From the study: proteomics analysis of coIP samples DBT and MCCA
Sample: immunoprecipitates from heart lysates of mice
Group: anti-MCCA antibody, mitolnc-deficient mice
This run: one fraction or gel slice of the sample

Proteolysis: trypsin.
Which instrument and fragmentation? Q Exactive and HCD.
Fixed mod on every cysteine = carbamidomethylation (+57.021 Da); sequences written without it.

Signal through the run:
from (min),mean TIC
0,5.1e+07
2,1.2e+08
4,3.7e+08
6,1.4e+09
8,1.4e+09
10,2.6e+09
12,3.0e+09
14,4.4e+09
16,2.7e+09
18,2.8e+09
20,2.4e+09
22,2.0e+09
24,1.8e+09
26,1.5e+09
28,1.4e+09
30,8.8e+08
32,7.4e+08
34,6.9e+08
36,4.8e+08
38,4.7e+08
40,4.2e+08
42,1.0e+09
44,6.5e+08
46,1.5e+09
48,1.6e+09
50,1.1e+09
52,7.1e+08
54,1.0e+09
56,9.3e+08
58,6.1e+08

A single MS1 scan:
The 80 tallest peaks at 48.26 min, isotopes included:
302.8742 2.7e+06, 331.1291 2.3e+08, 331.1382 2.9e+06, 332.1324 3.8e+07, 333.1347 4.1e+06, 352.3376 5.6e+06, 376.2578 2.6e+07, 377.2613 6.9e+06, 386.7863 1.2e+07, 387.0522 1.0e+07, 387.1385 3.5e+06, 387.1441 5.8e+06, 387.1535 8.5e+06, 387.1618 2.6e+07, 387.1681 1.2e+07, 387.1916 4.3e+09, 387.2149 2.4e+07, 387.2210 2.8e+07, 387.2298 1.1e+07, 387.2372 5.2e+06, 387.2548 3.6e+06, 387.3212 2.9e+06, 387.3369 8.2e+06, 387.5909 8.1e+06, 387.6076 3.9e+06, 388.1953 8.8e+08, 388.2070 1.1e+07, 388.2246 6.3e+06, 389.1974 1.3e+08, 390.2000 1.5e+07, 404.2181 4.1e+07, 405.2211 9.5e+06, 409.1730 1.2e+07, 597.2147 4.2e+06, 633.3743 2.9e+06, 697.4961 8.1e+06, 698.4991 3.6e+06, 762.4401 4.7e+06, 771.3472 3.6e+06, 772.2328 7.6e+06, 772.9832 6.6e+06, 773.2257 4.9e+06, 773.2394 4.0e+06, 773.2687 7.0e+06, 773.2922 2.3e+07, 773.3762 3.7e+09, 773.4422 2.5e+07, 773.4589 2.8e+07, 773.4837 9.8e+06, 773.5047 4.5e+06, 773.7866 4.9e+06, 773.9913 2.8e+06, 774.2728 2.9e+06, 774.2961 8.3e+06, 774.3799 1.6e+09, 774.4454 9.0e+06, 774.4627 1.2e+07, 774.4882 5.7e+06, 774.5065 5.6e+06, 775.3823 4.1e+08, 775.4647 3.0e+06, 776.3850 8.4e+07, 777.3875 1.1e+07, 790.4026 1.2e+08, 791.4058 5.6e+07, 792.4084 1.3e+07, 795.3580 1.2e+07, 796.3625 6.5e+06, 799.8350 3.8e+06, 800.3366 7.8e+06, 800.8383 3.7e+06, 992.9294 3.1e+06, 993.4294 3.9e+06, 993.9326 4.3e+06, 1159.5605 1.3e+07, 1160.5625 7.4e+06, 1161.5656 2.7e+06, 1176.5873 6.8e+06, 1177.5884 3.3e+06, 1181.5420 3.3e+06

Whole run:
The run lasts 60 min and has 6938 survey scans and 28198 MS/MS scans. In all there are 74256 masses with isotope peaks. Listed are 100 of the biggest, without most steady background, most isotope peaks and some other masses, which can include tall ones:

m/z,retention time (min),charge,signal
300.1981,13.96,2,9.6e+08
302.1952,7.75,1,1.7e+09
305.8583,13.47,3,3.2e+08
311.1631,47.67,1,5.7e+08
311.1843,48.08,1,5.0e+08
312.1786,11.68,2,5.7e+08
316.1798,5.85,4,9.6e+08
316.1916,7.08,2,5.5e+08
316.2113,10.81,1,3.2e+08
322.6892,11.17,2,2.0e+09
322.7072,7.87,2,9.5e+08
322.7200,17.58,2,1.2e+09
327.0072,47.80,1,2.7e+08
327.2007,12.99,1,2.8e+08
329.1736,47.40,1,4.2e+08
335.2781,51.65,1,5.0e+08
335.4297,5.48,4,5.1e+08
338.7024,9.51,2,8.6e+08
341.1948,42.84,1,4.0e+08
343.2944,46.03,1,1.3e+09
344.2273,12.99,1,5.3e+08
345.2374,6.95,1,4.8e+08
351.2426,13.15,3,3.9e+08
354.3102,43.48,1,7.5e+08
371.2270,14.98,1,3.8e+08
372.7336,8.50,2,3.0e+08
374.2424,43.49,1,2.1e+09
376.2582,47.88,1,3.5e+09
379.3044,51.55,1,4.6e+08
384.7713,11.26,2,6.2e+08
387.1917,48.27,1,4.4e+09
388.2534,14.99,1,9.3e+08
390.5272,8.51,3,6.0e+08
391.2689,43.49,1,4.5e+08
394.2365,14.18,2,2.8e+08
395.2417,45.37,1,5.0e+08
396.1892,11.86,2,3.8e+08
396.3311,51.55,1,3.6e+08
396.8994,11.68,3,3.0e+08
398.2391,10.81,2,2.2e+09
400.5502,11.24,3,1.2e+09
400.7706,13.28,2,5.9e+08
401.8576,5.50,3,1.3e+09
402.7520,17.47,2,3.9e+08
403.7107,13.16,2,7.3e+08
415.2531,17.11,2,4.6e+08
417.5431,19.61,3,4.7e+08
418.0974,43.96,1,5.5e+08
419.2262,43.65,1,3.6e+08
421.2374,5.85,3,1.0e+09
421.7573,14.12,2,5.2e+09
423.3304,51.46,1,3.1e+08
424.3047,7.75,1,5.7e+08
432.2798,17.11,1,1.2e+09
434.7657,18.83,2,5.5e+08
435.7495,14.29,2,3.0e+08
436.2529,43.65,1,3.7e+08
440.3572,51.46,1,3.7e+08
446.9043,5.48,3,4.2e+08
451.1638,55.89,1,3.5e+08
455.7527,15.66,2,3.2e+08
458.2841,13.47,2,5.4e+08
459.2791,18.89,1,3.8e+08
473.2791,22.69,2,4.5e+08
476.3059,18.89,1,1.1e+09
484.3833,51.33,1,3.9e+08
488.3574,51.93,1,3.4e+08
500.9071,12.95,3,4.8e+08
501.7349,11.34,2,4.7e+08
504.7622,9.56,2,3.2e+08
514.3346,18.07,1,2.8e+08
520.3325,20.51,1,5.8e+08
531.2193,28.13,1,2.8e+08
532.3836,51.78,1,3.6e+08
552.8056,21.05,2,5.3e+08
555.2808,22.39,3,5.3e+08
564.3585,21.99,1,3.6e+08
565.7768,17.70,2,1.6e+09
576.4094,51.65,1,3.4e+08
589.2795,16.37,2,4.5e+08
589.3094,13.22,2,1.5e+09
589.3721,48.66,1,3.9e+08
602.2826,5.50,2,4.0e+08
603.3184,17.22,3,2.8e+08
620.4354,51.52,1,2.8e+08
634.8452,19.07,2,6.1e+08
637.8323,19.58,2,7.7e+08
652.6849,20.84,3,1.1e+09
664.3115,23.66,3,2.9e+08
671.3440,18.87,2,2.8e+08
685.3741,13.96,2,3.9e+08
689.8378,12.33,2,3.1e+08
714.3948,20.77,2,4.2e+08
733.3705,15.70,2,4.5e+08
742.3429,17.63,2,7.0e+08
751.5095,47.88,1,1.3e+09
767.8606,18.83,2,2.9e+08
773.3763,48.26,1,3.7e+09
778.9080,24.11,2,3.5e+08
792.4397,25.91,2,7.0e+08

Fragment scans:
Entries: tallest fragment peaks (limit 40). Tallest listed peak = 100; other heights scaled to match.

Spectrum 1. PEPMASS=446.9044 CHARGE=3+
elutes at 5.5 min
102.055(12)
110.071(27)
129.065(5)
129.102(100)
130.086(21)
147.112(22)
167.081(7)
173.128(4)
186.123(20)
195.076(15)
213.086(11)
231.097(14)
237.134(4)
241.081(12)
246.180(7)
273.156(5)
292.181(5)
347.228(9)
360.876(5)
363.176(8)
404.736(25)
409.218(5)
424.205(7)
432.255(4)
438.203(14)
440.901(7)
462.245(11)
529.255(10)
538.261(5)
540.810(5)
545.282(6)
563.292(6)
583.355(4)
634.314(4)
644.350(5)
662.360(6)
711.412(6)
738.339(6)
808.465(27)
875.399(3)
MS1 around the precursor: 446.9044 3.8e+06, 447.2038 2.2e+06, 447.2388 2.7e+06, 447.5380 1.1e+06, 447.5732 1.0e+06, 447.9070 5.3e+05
Suggested sequence: EESGKPGAHVTVK - 99%
Annotation:
* 102.06 = a1
* 110.07 = immonium H
* 129.07 = GA internal
* 129.10 = y1-H2O
* 130.09 = y1-NH3
* 147.11 = y1
* 186.12 = GK internal
* 231.10 = a2
* 237.13 = HV internal
* 241.08 = b2-H2O
* 246.18 = y2
* 273.16 = SGK internal
* 292.18 = y5^2+
* 347.23 = y3
* 360.88 = y11^3+
* 363.18 = PGAH internal
* 404.74 = y8^2+
* 409.22 = AHVT internal
* 438.20 = b9-H2O^2+
* 440.90 = parent-H2O^3+
* 462.25 = PGAHV internal
* 538.26 = b11-H2O^2+
* 540.81 = y11^2+
* 563.29 = PGAHVT internal
* 583.36 = y5
* 711.41 = y7
* 738.34 = b8-H2O
* 808.47 = y8
* 875.40 = b9-H2O

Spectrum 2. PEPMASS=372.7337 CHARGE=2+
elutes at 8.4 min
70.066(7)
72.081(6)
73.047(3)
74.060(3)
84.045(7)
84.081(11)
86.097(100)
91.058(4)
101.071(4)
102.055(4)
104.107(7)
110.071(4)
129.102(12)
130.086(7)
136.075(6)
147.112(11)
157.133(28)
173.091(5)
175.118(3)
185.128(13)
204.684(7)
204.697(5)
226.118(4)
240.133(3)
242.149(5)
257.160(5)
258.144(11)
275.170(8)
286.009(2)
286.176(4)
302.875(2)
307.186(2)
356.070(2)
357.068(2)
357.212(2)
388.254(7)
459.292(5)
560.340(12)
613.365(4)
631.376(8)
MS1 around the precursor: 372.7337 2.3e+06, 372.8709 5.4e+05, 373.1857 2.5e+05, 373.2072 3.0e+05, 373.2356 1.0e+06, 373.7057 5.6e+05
Suggested sequence: LATALQK - 99%
Annotation:
* 74.06 = immonium T
* 84.05 = immonium Q-NH3
* 84.08 = immonium K-NH3
* 86.10 = immonium L/I
* 101.07 = immonium Q
* 129.10 = y1-H2O
* 130.09 = y1-NH3
* 147.11 = y1
* 157.13 = a2
* 173.09 = AT internal
* 185.13 = b2
* 242.15 = LQ internal
* 257.16 = y2-H2O
* 258.14 = y2-NH3
* 275.17 = y2
* 286.18 = b3
* 307.19 = y6-H2O^2+
* 357.21 = b4
* 388.25 = y3
* 459.29 = y4
* 560.34 = y5
* 613.37 = y6-H2O
* 631.38 = y6

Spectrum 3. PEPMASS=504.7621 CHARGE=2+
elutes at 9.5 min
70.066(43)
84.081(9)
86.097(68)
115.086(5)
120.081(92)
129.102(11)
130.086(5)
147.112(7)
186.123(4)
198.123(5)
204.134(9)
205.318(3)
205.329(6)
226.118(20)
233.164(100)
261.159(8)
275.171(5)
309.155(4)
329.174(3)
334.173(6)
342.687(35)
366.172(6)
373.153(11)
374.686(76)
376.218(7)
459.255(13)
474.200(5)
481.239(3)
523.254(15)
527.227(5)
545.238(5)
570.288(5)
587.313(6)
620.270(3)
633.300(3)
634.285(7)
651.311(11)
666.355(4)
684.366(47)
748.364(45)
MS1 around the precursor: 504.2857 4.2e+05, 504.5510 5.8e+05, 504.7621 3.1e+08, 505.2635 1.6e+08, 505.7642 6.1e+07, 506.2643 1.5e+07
Suggested sequence: FIPQM[Oxidation]TAGK - 99%
Annotation:
* 70.07 = immonium P
* 84.08 = immonium K-NH3
* 86.10 = immonium L/I
* 120.08 = immonium F
* 129.10 = y1-H2O
* 130.09 = y1-NH3
* 147.11 = y1
* 186.12 = y2-H2O
* 198.12 = PQ-CO internal
* 204.13 = y2
* 226.12 = PQ internal
* 233.16 = a2
* 261.16 = b2
* 275.17 = y3
* 342.69 = y7-CH4SO^2+
* 366.17 = y7-NH3^2+
* 373.15 = PQM[Oxidation] internal
* 374.69 = y7^2+
* 376.22 = y4
* 459.26 = y5-CH4SO
* 474.20 = PQM[Oxidation]T internal
* 523.25 = y5
* 545.24 = PQM[Oxidation]TA internal
* 587.31 = y6-CH4SO
* 633.30 = b5
* 634.29 = y6-NH3
* 651.31 = y6
* 684.37 = y7-CH4SO
* 748.36 = y7

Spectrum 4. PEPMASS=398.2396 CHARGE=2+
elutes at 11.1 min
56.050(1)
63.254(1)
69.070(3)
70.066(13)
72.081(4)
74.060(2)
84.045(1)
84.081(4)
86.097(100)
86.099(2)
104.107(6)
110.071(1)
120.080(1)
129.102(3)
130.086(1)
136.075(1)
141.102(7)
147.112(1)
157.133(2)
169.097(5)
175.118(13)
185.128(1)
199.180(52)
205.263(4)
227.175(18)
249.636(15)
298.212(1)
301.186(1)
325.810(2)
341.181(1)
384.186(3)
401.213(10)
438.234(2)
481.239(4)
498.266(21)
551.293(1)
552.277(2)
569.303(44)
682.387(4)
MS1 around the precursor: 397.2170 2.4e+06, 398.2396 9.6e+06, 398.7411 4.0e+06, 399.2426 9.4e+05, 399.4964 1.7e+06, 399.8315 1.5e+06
Suggested sequence: IIAPPER - 99%
Annotation:
* 70.07 = immonium P
* 84.05 = immonium E-H2O
* 86.10 = immonium L/I
* 141.10 = AP-CO internal
* 157.13 = IA-CO internal
* 169.10 = AP internal
* 175.12 = y1
* 185.13 = IA internal
* 199.18 = a2
* 227.18 = b2
* 249.64 = y4^2+
* 298.21 = b3
* 384.19 = y3-NH3
* 401.21 = y3
* 481.24 = y4-NH3
* 498.27 = y4
* 551.29 = y5-H2O
* 552.28 = y5-NH3
* 569.30 = y5
* 682.39 = y6

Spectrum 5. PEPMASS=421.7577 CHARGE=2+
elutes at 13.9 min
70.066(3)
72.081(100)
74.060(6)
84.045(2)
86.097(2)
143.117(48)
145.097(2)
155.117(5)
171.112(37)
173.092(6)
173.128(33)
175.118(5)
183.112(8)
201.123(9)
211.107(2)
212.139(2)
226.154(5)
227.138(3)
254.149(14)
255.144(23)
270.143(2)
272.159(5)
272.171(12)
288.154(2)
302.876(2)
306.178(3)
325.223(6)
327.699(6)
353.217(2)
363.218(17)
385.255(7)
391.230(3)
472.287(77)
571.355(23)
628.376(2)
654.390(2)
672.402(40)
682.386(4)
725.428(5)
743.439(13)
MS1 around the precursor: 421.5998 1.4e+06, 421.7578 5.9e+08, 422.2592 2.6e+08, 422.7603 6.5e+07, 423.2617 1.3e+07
Suggested sequence: VATVSLPR - 99%
Annotation:
* 70.07 = immonium P
* 72.08 = immonium V
* 74.06 = immonium T
* 86.10 = immonium L/I
* 143.12 = a2
* 145.10 = AT-CO internal
* 171.11 = b2
* 173.09 = AT internal
* 173.13 = TV-CO internal
* 175.12 = y1
* 183.11 = TV-H2O internal
* 201.12 = TV internal
* 254.15 = b3-H2O
* 255.14 = y2-NH3
* 270.14 = TVS-H2O internal
* 272.16 = b3
* 272.17 = y2
* 288.15 = TVS internal
* 327.70 = y6-H2O^2+
* 353.22 = b4-H2O
* 363.22 = y7-H2O^2+
* 385.26 = y3
* 472.29 = y4
* 654.39 = y6-H2O
* 672.40 = y6
* 725.43 = y7-H2O
* 743.44 = y7

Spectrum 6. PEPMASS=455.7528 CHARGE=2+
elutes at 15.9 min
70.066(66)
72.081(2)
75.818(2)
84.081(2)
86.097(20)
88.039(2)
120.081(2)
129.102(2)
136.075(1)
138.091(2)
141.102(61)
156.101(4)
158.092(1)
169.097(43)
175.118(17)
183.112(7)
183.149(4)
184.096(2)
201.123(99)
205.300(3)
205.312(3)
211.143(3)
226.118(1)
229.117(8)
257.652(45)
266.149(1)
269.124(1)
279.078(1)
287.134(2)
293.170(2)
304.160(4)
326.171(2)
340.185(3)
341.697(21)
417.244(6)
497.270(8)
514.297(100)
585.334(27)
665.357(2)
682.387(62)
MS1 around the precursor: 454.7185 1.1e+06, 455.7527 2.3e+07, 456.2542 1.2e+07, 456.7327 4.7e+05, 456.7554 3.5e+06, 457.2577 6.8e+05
Suggested sequence: DLPAPIER - 99%
Annotation:
* 70.07 = immonium P
* 86.10 = immonium L/I
* 88.04 = a1
* 141.10 = PA-CO internal
* 158.09 = y1-NH3
* 169.10 = PA internal
* 175.12 = y1
* 183.15 = LP-CO internal
* 201.12 = a2
* 211.14 = LP internal
* 229.12 = b2
* 257.65 = y4^2+
* 266.15 = PAP internal
* 287.13 = y2-NH3
* 293.17 = y5^2+
* 304.16 = y2
* 326.17 = b3
* 340.19 = PIE internal
* 341.70 = y6^2+
* 417.24 = y3
* 497.27 = y4-NH3
* 514.30 = y4
* 585.33 = y5
* 665.36 = y6-NH3
* 682.39 = y6

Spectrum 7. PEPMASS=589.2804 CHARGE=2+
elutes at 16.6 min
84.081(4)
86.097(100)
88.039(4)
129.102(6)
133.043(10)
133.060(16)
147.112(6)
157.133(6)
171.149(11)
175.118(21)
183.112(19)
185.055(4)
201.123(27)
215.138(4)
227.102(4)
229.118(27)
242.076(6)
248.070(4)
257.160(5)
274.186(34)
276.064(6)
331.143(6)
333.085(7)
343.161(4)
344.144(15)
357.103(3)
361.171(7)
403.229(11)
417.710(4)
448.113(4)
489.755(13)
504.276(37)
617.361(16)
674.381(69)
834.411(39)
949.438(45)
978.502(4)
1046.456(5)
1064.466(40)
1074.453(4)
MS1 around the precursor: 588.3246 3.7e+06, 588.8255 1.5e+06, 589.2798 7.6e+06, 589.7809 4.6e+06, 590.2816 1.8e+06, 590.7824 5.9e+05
Suggested sequence: LDDCGLTEVR - 99%
Annotation:
* 86.10 = immonium L/I
* 88.04 = immonium D
* 133.04 = immonium C(cam)
* 175.12 = y1
* 201.12 = a2
* 215.14 = LT internal
* 229.12 = b2
* 248.07 = DC-CO internal
* 257.16 = y2-NH3
* 274.19 = y2
* 276.06 = DC internal
* 331.14 = CGL internal
* 333.09 = DCG internal
* 344.14 = b3
* 403.23 = y3
* 417.71 = y7^2+
* 448.11 = DDCG internal
* 504.28 = y4
* 617.36 = y5
* 674.38 = y6
* 834.41 = y7
* 949.44 = y8
* 1046.46 = y9-H2O
* 1064.47 = y9

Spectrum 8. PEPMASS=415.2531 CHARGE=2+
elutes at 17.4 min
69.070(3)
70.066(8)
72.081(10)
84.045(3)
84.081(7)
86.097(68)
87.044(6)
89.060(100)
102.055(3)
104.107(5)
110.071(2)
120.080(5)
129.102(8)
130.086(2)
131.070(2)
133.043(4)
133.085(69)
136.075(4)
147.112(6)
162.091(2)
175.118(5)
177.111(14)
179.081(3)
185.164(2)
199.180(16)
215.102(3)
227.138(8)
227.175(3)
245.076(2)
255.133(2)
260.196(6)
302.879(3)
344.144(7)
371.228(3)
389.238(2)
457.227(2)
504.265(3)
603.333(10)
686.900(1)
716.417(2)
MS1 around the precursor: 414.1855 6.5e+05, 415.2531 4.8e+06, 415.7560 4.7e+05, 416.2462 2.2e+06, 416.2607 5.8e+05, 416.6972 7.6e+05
Suggested sequence: IIVDELK - 99%
Annotation:
* 72.08 = immonium V
* 84.05 = immonium E-H2O
* 84.08 = immonium K-NH3
* 86.10 = immonium L/I
* 102.06 = immonium E
* 129.10 = y1-H2O
* 130.09 = y1-NH3
* 147.11 = y1
* 199.18 = a2
* 227.18 = b2
* 260.20 = y2
* 344.14 = VDE internal
* 371.23 = y3-H2O
* 389.24 = y3
* 457.23 = IVDE internal
* 504.27 = y4
* 603.33 = y5
* 716.42 = y6

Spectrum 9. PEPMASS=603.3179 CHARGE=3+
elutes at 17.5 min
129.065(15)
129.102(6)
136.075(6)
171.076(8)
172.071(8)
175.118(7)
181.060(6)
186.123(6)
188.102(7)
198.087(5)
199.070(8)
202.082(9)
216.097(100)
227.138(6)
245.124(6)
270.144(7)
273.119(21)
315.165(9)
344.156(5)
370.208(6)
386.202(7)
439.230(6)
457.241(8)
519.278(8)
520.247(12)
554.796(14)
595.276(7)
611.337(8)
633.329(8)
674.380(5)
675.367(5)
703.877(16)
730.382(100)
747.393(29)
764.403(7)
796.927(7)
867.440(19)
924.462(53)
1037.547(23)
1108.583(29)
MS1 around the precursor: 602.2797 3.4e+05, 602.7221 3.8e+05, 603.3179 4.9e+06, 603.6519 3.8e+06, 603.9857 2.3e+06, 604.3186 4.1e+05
Suggested sequence: TNVSGGAIALGHPLGGSGSR - 99%
Annotation:
* 129.07 = GA internal
* 175.12 = y1
* 188.10 = a2
* 198.09 = b2-H2O
* 199.07 = b2-NH3
* 202.08 = SGG internal
* 216.10 = b2
* 245.12 = y2-NH3
* 273.12 = SGGA internal
* 315.17 = b3
* 519.28 = y11^2+
* 520.25 = y6
* 554.80 = y12^2+
* 611.34 = y13^2+
* 633.33 = y7
* 675.37 = y15^2+
* 703.88 = y16^2+
* 730.38 = y8
* 747.39 = y17^2+
* 796.93 = y18^2+
* 867.44 = y9
* 924.46 = y10
* 1037.55 = y11
* 1108.58 = y12

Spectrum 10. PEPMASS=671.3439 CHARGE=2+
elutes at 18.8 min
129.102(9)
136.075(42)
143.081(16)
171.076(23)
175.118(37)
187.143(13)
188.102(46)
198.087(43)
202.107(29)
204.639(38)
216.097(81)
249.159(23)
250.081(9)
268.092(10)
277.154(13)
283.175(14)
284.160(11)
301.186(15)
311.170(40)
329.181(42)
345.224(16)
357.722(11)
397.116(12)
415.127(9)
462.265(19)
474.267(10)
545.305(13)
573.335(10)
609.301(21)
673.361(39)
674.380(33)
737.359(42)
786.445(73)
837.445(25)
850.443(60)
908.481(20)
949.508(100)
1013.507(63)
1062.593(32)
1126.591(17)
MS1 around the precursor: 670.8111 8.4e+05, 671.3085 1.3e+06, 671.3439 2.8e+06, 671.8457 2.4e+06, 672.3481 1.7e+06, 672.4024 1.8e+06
Suggested sequence: NTLYLQM[Oxidation]SSLR - 99%
Annotation:
* 136.08 = immonium Y
* 175.12 = y1
* 188.10 = a2
* 198.09 = b2-H2O
* 216.10 = b2
* 249.16 = LY-CO internal
* 277.15 = LY internal
* 301.19 = a3
* 311.17 = b3-H2O
* 329.18 = b3
* 462.27 = y4
* 545.31 = y5-CH4SO
* 609.30 = y5
* 673.36 = y6-CH4SO
* 737.36 = y6
* 786.45 = y7-CH4SO
* 850.44 = y7
* 949.51 = y8-CH4SO
* 1013.51 = y8
* 1062.59 = y9-CH4SO
* 1126.59 = y9

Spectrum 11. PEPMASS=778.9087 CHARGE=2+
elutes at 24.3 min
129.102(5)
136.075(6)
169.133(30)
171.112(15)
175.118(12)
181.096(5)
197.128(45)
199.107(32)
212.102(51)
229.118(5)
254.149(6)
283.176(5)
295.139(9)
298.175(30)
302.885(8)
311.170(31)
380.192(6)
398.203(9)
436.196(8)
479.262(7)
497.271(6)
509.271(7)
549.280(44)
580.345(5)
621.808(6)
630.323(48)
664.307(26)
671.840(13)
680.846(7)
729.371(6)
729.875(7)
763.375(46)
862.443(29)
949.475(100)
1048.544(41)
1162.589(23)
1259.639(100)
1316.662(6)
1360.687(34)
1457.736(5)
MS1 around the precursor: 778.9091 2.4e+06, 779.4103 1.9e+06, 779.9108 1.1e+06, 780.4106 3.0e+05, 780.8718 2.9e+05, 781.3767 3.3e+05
Suggested sequence: VPTPNVSVVDLTCR - 99%
Annotation:
* 169.13 = a2
* 171.11 = PT-CO internal
* 175.12 = y1
* 181.10 = PT-H2O internal
* 197.13 = b2
* 199.11 = PT internal
* 212.10 = PN internal
* 229.12 = DL internal
* 298.18 = b3
* 311.17 = PNV internal
* 398.20 = PNVS internal
* 436.20 = y3
* 497.27 = PNVSV internal
* 509.27 = b5
* 549.28 = y4
* 621.81 = y11-NH3^2+
* 630.32 = y11^2+
* 664.31 = y5
* 671.84 = y12-H2O^2+
* 680.85 = y12^2+
* 729.37 = y13^2+
* 729.88 = y13^2+ 13C
* 763.38 = y6
* 862.44 = y7
* 949.48 = y8
* 1048.54 = y9
* 1162.59 = y10
* 1259.64 = y11
* 1360.69 = y12
* 1457.74 = y13

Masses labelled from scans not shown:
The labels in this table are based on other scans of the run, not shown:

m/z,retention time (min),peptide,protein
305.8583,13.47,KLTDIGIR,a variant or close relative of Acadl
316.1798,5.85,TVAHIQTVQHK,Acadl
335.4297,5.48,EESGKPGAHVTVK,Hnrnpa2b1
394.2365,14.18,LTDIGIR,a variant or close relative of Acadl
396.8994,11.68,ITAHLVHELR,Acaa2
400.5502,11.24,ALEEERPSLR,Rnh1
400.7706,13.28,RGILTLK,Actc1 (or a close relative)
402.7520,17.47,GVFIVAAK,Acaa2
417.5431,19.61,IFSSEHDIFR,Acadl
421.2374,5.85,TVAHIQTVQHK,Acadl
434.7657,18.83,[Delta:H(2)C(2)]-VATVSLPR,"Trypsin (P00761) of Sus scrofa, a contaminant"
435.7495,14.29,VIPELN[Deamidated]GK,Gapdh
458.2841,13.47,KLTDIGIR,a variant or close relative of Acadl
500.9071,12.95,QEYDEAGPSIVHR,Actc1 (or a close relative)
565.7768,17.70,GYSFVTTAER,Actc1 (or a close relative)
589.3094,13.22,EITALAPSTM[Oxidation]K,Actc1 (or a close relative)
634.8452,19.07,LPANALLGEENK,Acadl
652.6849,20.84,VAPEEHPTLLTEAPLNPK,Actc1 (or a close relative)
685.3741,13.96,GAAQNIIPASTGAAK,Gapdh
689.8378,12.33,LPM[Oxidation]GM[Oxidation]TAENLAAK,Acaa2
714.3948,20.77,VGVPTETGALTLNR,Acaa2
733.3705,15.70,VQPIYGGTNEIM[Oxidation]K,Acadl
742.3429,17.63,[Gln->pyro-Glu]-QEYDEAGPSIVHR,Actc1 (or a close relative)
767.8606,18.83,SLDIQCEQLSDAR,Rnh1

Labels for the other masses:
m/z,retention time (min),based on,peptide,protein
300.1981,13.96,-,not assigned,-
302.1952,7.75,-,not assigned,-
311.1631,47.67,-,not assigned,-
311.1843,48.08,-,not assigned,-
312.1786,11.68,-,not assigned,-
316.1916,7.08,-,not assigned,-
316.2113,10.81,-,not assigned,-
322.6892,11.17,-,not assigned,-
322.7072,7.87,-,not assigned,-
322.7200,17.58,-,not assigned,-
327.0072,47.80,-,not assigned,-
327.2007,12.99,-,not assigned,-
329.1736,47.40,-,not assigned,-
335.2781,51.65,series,"probably a PEG-type polymer or detergent, in a series with steps of C2H4O",-
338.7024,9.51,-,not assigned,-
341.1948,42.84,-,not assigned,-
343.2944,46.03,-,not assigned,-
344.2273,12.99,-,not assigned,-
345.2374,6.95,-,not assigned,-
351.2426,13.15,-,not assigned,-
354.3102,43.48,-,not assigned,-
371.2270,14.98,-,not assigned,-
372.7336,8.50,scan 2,LATALQK,Tpm1 (or a close relative)
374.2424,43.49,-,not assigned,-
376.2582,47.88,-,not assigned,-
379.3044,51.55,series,"probably a PEG-type polymer or detergent, in a series with steps of C2H4O",-
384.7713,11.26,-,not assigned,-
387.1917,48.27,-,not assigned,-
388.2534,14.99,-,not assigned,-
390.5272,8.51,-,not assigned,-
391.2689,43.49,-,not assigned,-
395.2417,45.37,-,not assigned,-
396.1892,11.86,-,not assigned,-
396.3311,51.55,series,"probably a PEG-type polymer or detergent, in a series with steps of C2H4O",-
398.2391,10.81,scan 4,IIAPPER,Actc1 (or a close relative)
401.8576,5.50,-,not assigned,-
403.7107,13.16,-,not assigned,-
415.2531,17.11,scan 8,IIVDELK,Rack1 (or a close relative)
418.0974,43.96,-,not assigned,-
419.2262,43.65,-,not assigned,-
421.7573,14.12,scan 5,VATVSLPR,"Trypsin (P00761) of Sus scrofa, a contaminant"
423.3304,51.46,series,"probably a PEG-type polymer or detergent, in a series with steps of C2H4O",-
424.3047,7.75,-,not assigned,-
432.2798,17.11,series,"probably a PEG-type polymer or detergent, in a series with steps of C2H4O",-
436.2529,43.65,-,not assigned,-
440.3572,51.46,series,"probably a PEG-type polymer or detergent, in a series with steps of C2H4O",-
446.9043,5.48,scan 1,EESGKPGAHVTVK,Hnrnpa2b1
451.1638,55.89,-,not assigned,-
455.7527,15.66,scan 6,DLPAPIER,Ighg2a (or a close relative)
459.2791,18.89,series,"probably a PEG-type polymer or detergent, in a series with steps of C2H4O",-
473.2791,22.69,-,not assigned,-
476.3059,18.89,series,"probably a PEG-type polymer or detergent, in a series with steps of C2H4O",-
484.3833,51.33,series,"probably a PEG-type polymer or detergent, in a series with steps of C2H4O",-
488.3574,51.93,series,"probably a PEG-type polymer or detergent, in a series with steps of C2H4O",-
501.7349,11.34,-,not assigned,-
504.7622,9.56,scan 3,FIPQM[Oxidation]TAGK,Acadl
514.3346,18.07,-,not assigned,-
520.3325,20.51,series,"probably a PEG-type polymer or detergent, in a series with steps of C2H4O",-
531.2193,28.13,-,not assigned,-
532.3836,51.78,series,"probably a PEG-type polymer or detergent, in a series with steps of C2H4O",-
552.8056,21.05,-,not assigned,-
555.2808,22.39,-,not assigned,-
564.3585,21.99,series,"probably a PEG-type polymer or detergent, in a series with steps of C2H4O",-
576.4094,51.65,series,"probably a PEG-type polymer or detergent, in a series with steps of C2H4O",-
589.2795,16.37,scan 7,LDDCGLTEVR,Rnh1
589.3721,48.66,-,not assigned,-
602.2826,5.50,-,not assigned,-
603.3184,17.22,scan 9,TNVSGGAIALGHPLGGSGSR,Acaa2
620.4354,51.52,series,"probably a PEG-type polymer or detergent, in a series with steps of C2H4O",-
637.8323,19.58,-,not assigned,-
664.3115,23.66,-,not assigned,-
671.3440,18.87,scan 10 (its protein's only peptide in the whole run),NTLYLQM[Oxidation]SSLR,Ig heavy chain V region 5-76 (P18529) (rests on one peptide)
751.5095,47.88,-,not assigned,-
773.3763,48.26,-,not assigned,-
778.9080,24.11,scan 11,VPTPNVSVVDLTCR,Gapdh (or a close relative)
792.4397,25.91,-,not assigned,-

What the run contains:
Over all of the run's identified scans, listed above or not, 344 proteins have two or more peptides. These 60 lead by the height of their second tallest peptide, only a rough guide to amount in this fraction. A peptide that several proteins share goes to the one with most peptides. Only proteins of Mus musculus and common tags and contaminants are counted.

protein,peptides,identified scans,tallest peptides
"Actin, alpha cardiac muscle 1 (Actc1, P68033) (or a close relative)",61,242,2.2e+09 1.6e+09 1.5e+09
"Long-chain specific acyl-CoA dehydrogenase, mitochondrial (Acadl, P51174)",47,244,1.0e+09 6.1e+08 5.4e+08
"Ribonuclease inhibitor (Rnh1, Q91VI7)",20,73,1.2e+09 4.5e+08 4.0e+08
"3-ketoacyl-CoA thiolase, mitochondrial (Acaa2, Q8BWT1)",49,162,4.2e+08 3.9e+08 3.1e+08
"Glyceraldehyde-3-phosphate dehydrogenase (Gapdh, P16858)",42,150,8.1e+08 3.9e+08 3.5e+08
"Immunoglobulin heavy constant gamma 2A (Ighg2a, P01865) (or a close relative)",27,113,3.2e+08 3.2e+08 1.8e+08
"Medium-chain specific acyl-CoA dehydrogenase, mitochondrial (Acadm, P45952)",26,90,2.6e+08 2.5e+08 2.2e+08
"Heterogeneous nuclear ribonucleoproteins A2/B1 (Hnrnpa2b1, O88569)",47,159,5.1e+08 2.3e+08 1.7e+08
"Tropomyosin alpha-1 chain (Tpm1, P58771)",46,127,3.0e+08 1.9e+08 1.2e+08
"Heterogeneous nuclear ribonucleoprotein D0 (Hnrnpd, Q60668)",25,66,2.3e+08 1.8e+08 1.3e+08
"Isocitrate dehydrogenase [NADP], mitochondrial (Idh2, P54071)",29,96,2.1e+08 1.6e+08 1.4e+08
"Keratin, type I cytoskeletal 10 (KRT10, P13645, Homo sapiens), a common contaminant",38,85,1.9e+08 1.5e+08 1.2e+08
"ADP/ATP translocase 1 (Slc25a4, P48962)",24,53,2.1e+08 1.5e+08 9.8e+07
"Heterogeneous nuclear ribonucleoprotein A3 (Hnrnpa3, Q8BG05)",36,107,2.1e+08 1.2e+08 1.1e+08
"Cytochrome b-c1 complex subunit 2, mitochondrial (Uqcrc2, Q9DB77)",23,77,1.2e+08 1.0e+08 9.2e+07
"Electron transfer flavoprotein subunit alpha, mitochondrial (Etfa, Q99LC5)",25,60,2.0e+08 9.9e+07 9.6e+07
"Keratin, type II cytoskeletal 1 (KRT1, P04264, Homo sapiens), a common contaminant",40,94,9.5e+07 9.3e+07 7.7e+07
"Isocitrate dehydrogenase [NAD] subunit, mitochondrial (Idh3b, A0A668KL51)",22,52,1.1e+08 9.0e+07 9.0e+07
"Trypsin (P00761, Sus scrofa), a common contaminant",13,64,5.2e+09 8.6e+07 2.2e+07
"Acetyl-CoA acetyltransferase, mitochondrial (Acat1, Q8QZT1)",21,57,8.5e+07 7.7e+07 4.8e+07
"Elongation factor Tu, mitochondrial (Tufm, Q8BFR5)",27,66,1.1e+08 7.6e+07 6.2e+07
"Actin, cytoplasmic 2 (Actg1, P63260)",8,17,9.0e+07 7.1e+07 3.3e+07
"Heterogeneous nuclear ribonucleoprotein A/B (Hnrnpab, Q99020)",18,45,1.2e+08 6.2e+07 5.0e+07
"Succinate--CoA ligase [ADP-forming] subunit beta, mitochondrial (Sucla2, Q9Z2I9)",26,50,7.4e+07 6.0e+07 4.8e+07
"Heterogeneous nuclear ribonucleoproteins C1/C2 (Hnrnpc, Q9Z204)",15,36,7.5e+07 4.8e+07 3.2e+07
"L-lactate dehydrogenase B chain (Ldhb, P16125)",19,33,6.7e+07 4.5e+07 3.7e+07
"Heterogeneous nuclear ribonucleoprotein H3 (Hnrnph3, D3Z3N4)",11,27,8.4e+07 4.5e+07 4.4e+07
"Pyruvate dehydrogenase E1 component subunit beta, mitochondrial (Pdhb, Q9D051)",15,37,4.6e+07 4.3e+07 3.6e+07
"Isocitrate dehydrogenase [NAD] subunit gamma 1, mitochondrial (Idh3g, P70404)",14,22,5.5e+07 4.0e+07 2.4e+07
"Keratin, type II cytoskeletal 2 epidermal (KRT2, P35908, Homo sapiens), a common contaminant",27,36,4.5e+07 3.9e+07 3.6e+07
"Albumin (ALB, P02769, Bos taurus), a common contaminant",24,34,4.8e+07 3.9e+07 2.1e+07
"Creatine kinase S-type, mitochondrial (Ckmt2, Q6P8J7)",21,49,9.7e+07 3.8e+07 3.2e+07
"Troponin T, cardiac muscle (Tnnt2, P50752)",13,26,5.7e+07 3.6e+07 3.4e+07
"Trifunctional enzyme subunit beta, mitochondrial (Hadhb, Q99JY0)",22,33,3.7e+07 3.4e+07 3.2e+07
"Pyruvate dehydrogenase E1 component subunit alpha, somatic form, mitochondrial (Pdha1, P35486)",20,32,3.4e+07 3.3e+07 3.1e+07
"ATP synthase F(1) complex subunit gamma, mitochondrial (Atp5f1c, Q91VR2)",10,19,4.5e+07 3.3e+07 3.0e+07
"Malate dehydrogenase, mitochondrial (Mdh2, P08249)",15,33,3.4e+07 3.1e+07 1.5e+07
"Succinate--CoA ligase [ADP/GDP-forming] subunit alpha, mitochondrial (Suclg1, Q9WUM5)",12,23,4.2e+07 3.1e+07 2.8e+07
"Igk protein (Igk, Q58EU8)",7,19,3.4e+07 3.1e+07 1.5e+07
"Keratin, type I cytoskeletal 9 (KRT9, P35527, Homo sapiens), a common contaminant",27,48,7.7e+07 2.9e+07 2.2e+07
"Heterogeneous nuclear ribonucleoprotein A1 (Hnrnpa1, P49312)",16,34,3.7e+07 2.9e+07 2.3e+07
"Isocitrate dehydrogenase [NAD] subunit alpha, mitochondrial (Idh3a, Q9D6R2)",13,20,3.8e+07 2.9e+07 1.9e+07
"Myozenin-2 (Myoz2, Q9JJW5)",13,18,4.1e+07 2.9e+07 1.7e+07
"NADH dehydrogenase [ubiquinone] 1 alpha subcomplex subunit 10, mitochondrial (Ndufa10, Q99LC3)",19,30,3.3e+07 2.6e+07 2.2e+07
"Citrate synthase, mitochondrial (Cs, Q9CZU6)",19,26,2.6e+07 2.5e+07 1.7e+07
"ATP synthase F(1) complex subunit alpha, mitochondrial (Atp5f1a, Q03265)",24,30,3.1e+07 2.4e+07 2.0e+07
"ELAV-like protein 1 (Elavl1, P70372)",16,24,2.9e+07 2.4e+07 1.8e+07
"Nucleolysin TIAR (Tial1, P70318)",12,19,4.7e+07 2.4e+07 1.6e+07
"Ighg protein (Ighg, Q91Z05)",6,8,5.3e+07 2.3e+07 4.0e+06
"Solute carrier family 25 member 3 (Slc25a3, Q8VEM8)",11,13,1.9e+07 1.9e+07 1.2e+07
"Igh protein (Igh, I6L985)",7,11,2.2e+07 1.9e+07 7.0e+06
"Myosin-6 (Myh6, Q02566)",73,92,2.4e+07 1.8e+07 1.3e+07
"Short-chain specific acyl-CoA dehydrogenase, mitochondrial (Acads, Q07417)",16,28,2.1e+07 1.7e+07 1.1e+07
"Interleukin enhancer-binding factor 2 (Ilf2, Q9CXY6)",17,25,4.2e+07 1.7e+07 1.6e+07
"Aspartate aminotransferase, mitochondrial (Got2, P05202)",18,24,1.7e+07 1.7e+07 1.7e+07
"Small ribosomal subunit protein mS27 (Mrps27, Q8BK72)",18,23,1.8e+07 1.7e+07 1.1e+07
"D-beta-hydroxybutyrate dehydrogenase, mitochondrial (Bdh1, Q80XN0)",11,16,1.7e+07 1.7e+07 1.4e+07
"Hemoglobin subunit alpha (Hba, P01942)",5,9,2.4e+07 1.7e+07 6.8e+06
"Fructose-bisphosphate aldolase A (Aldoa, P05064)",14,17,2.2e+07 1.6e+07 1.4e+07
"Non-selective voltage-gated ion channel VDAC1 (Vdac1, Q60932)",13,16,1.9e+07 1.6e+07 1.2e+07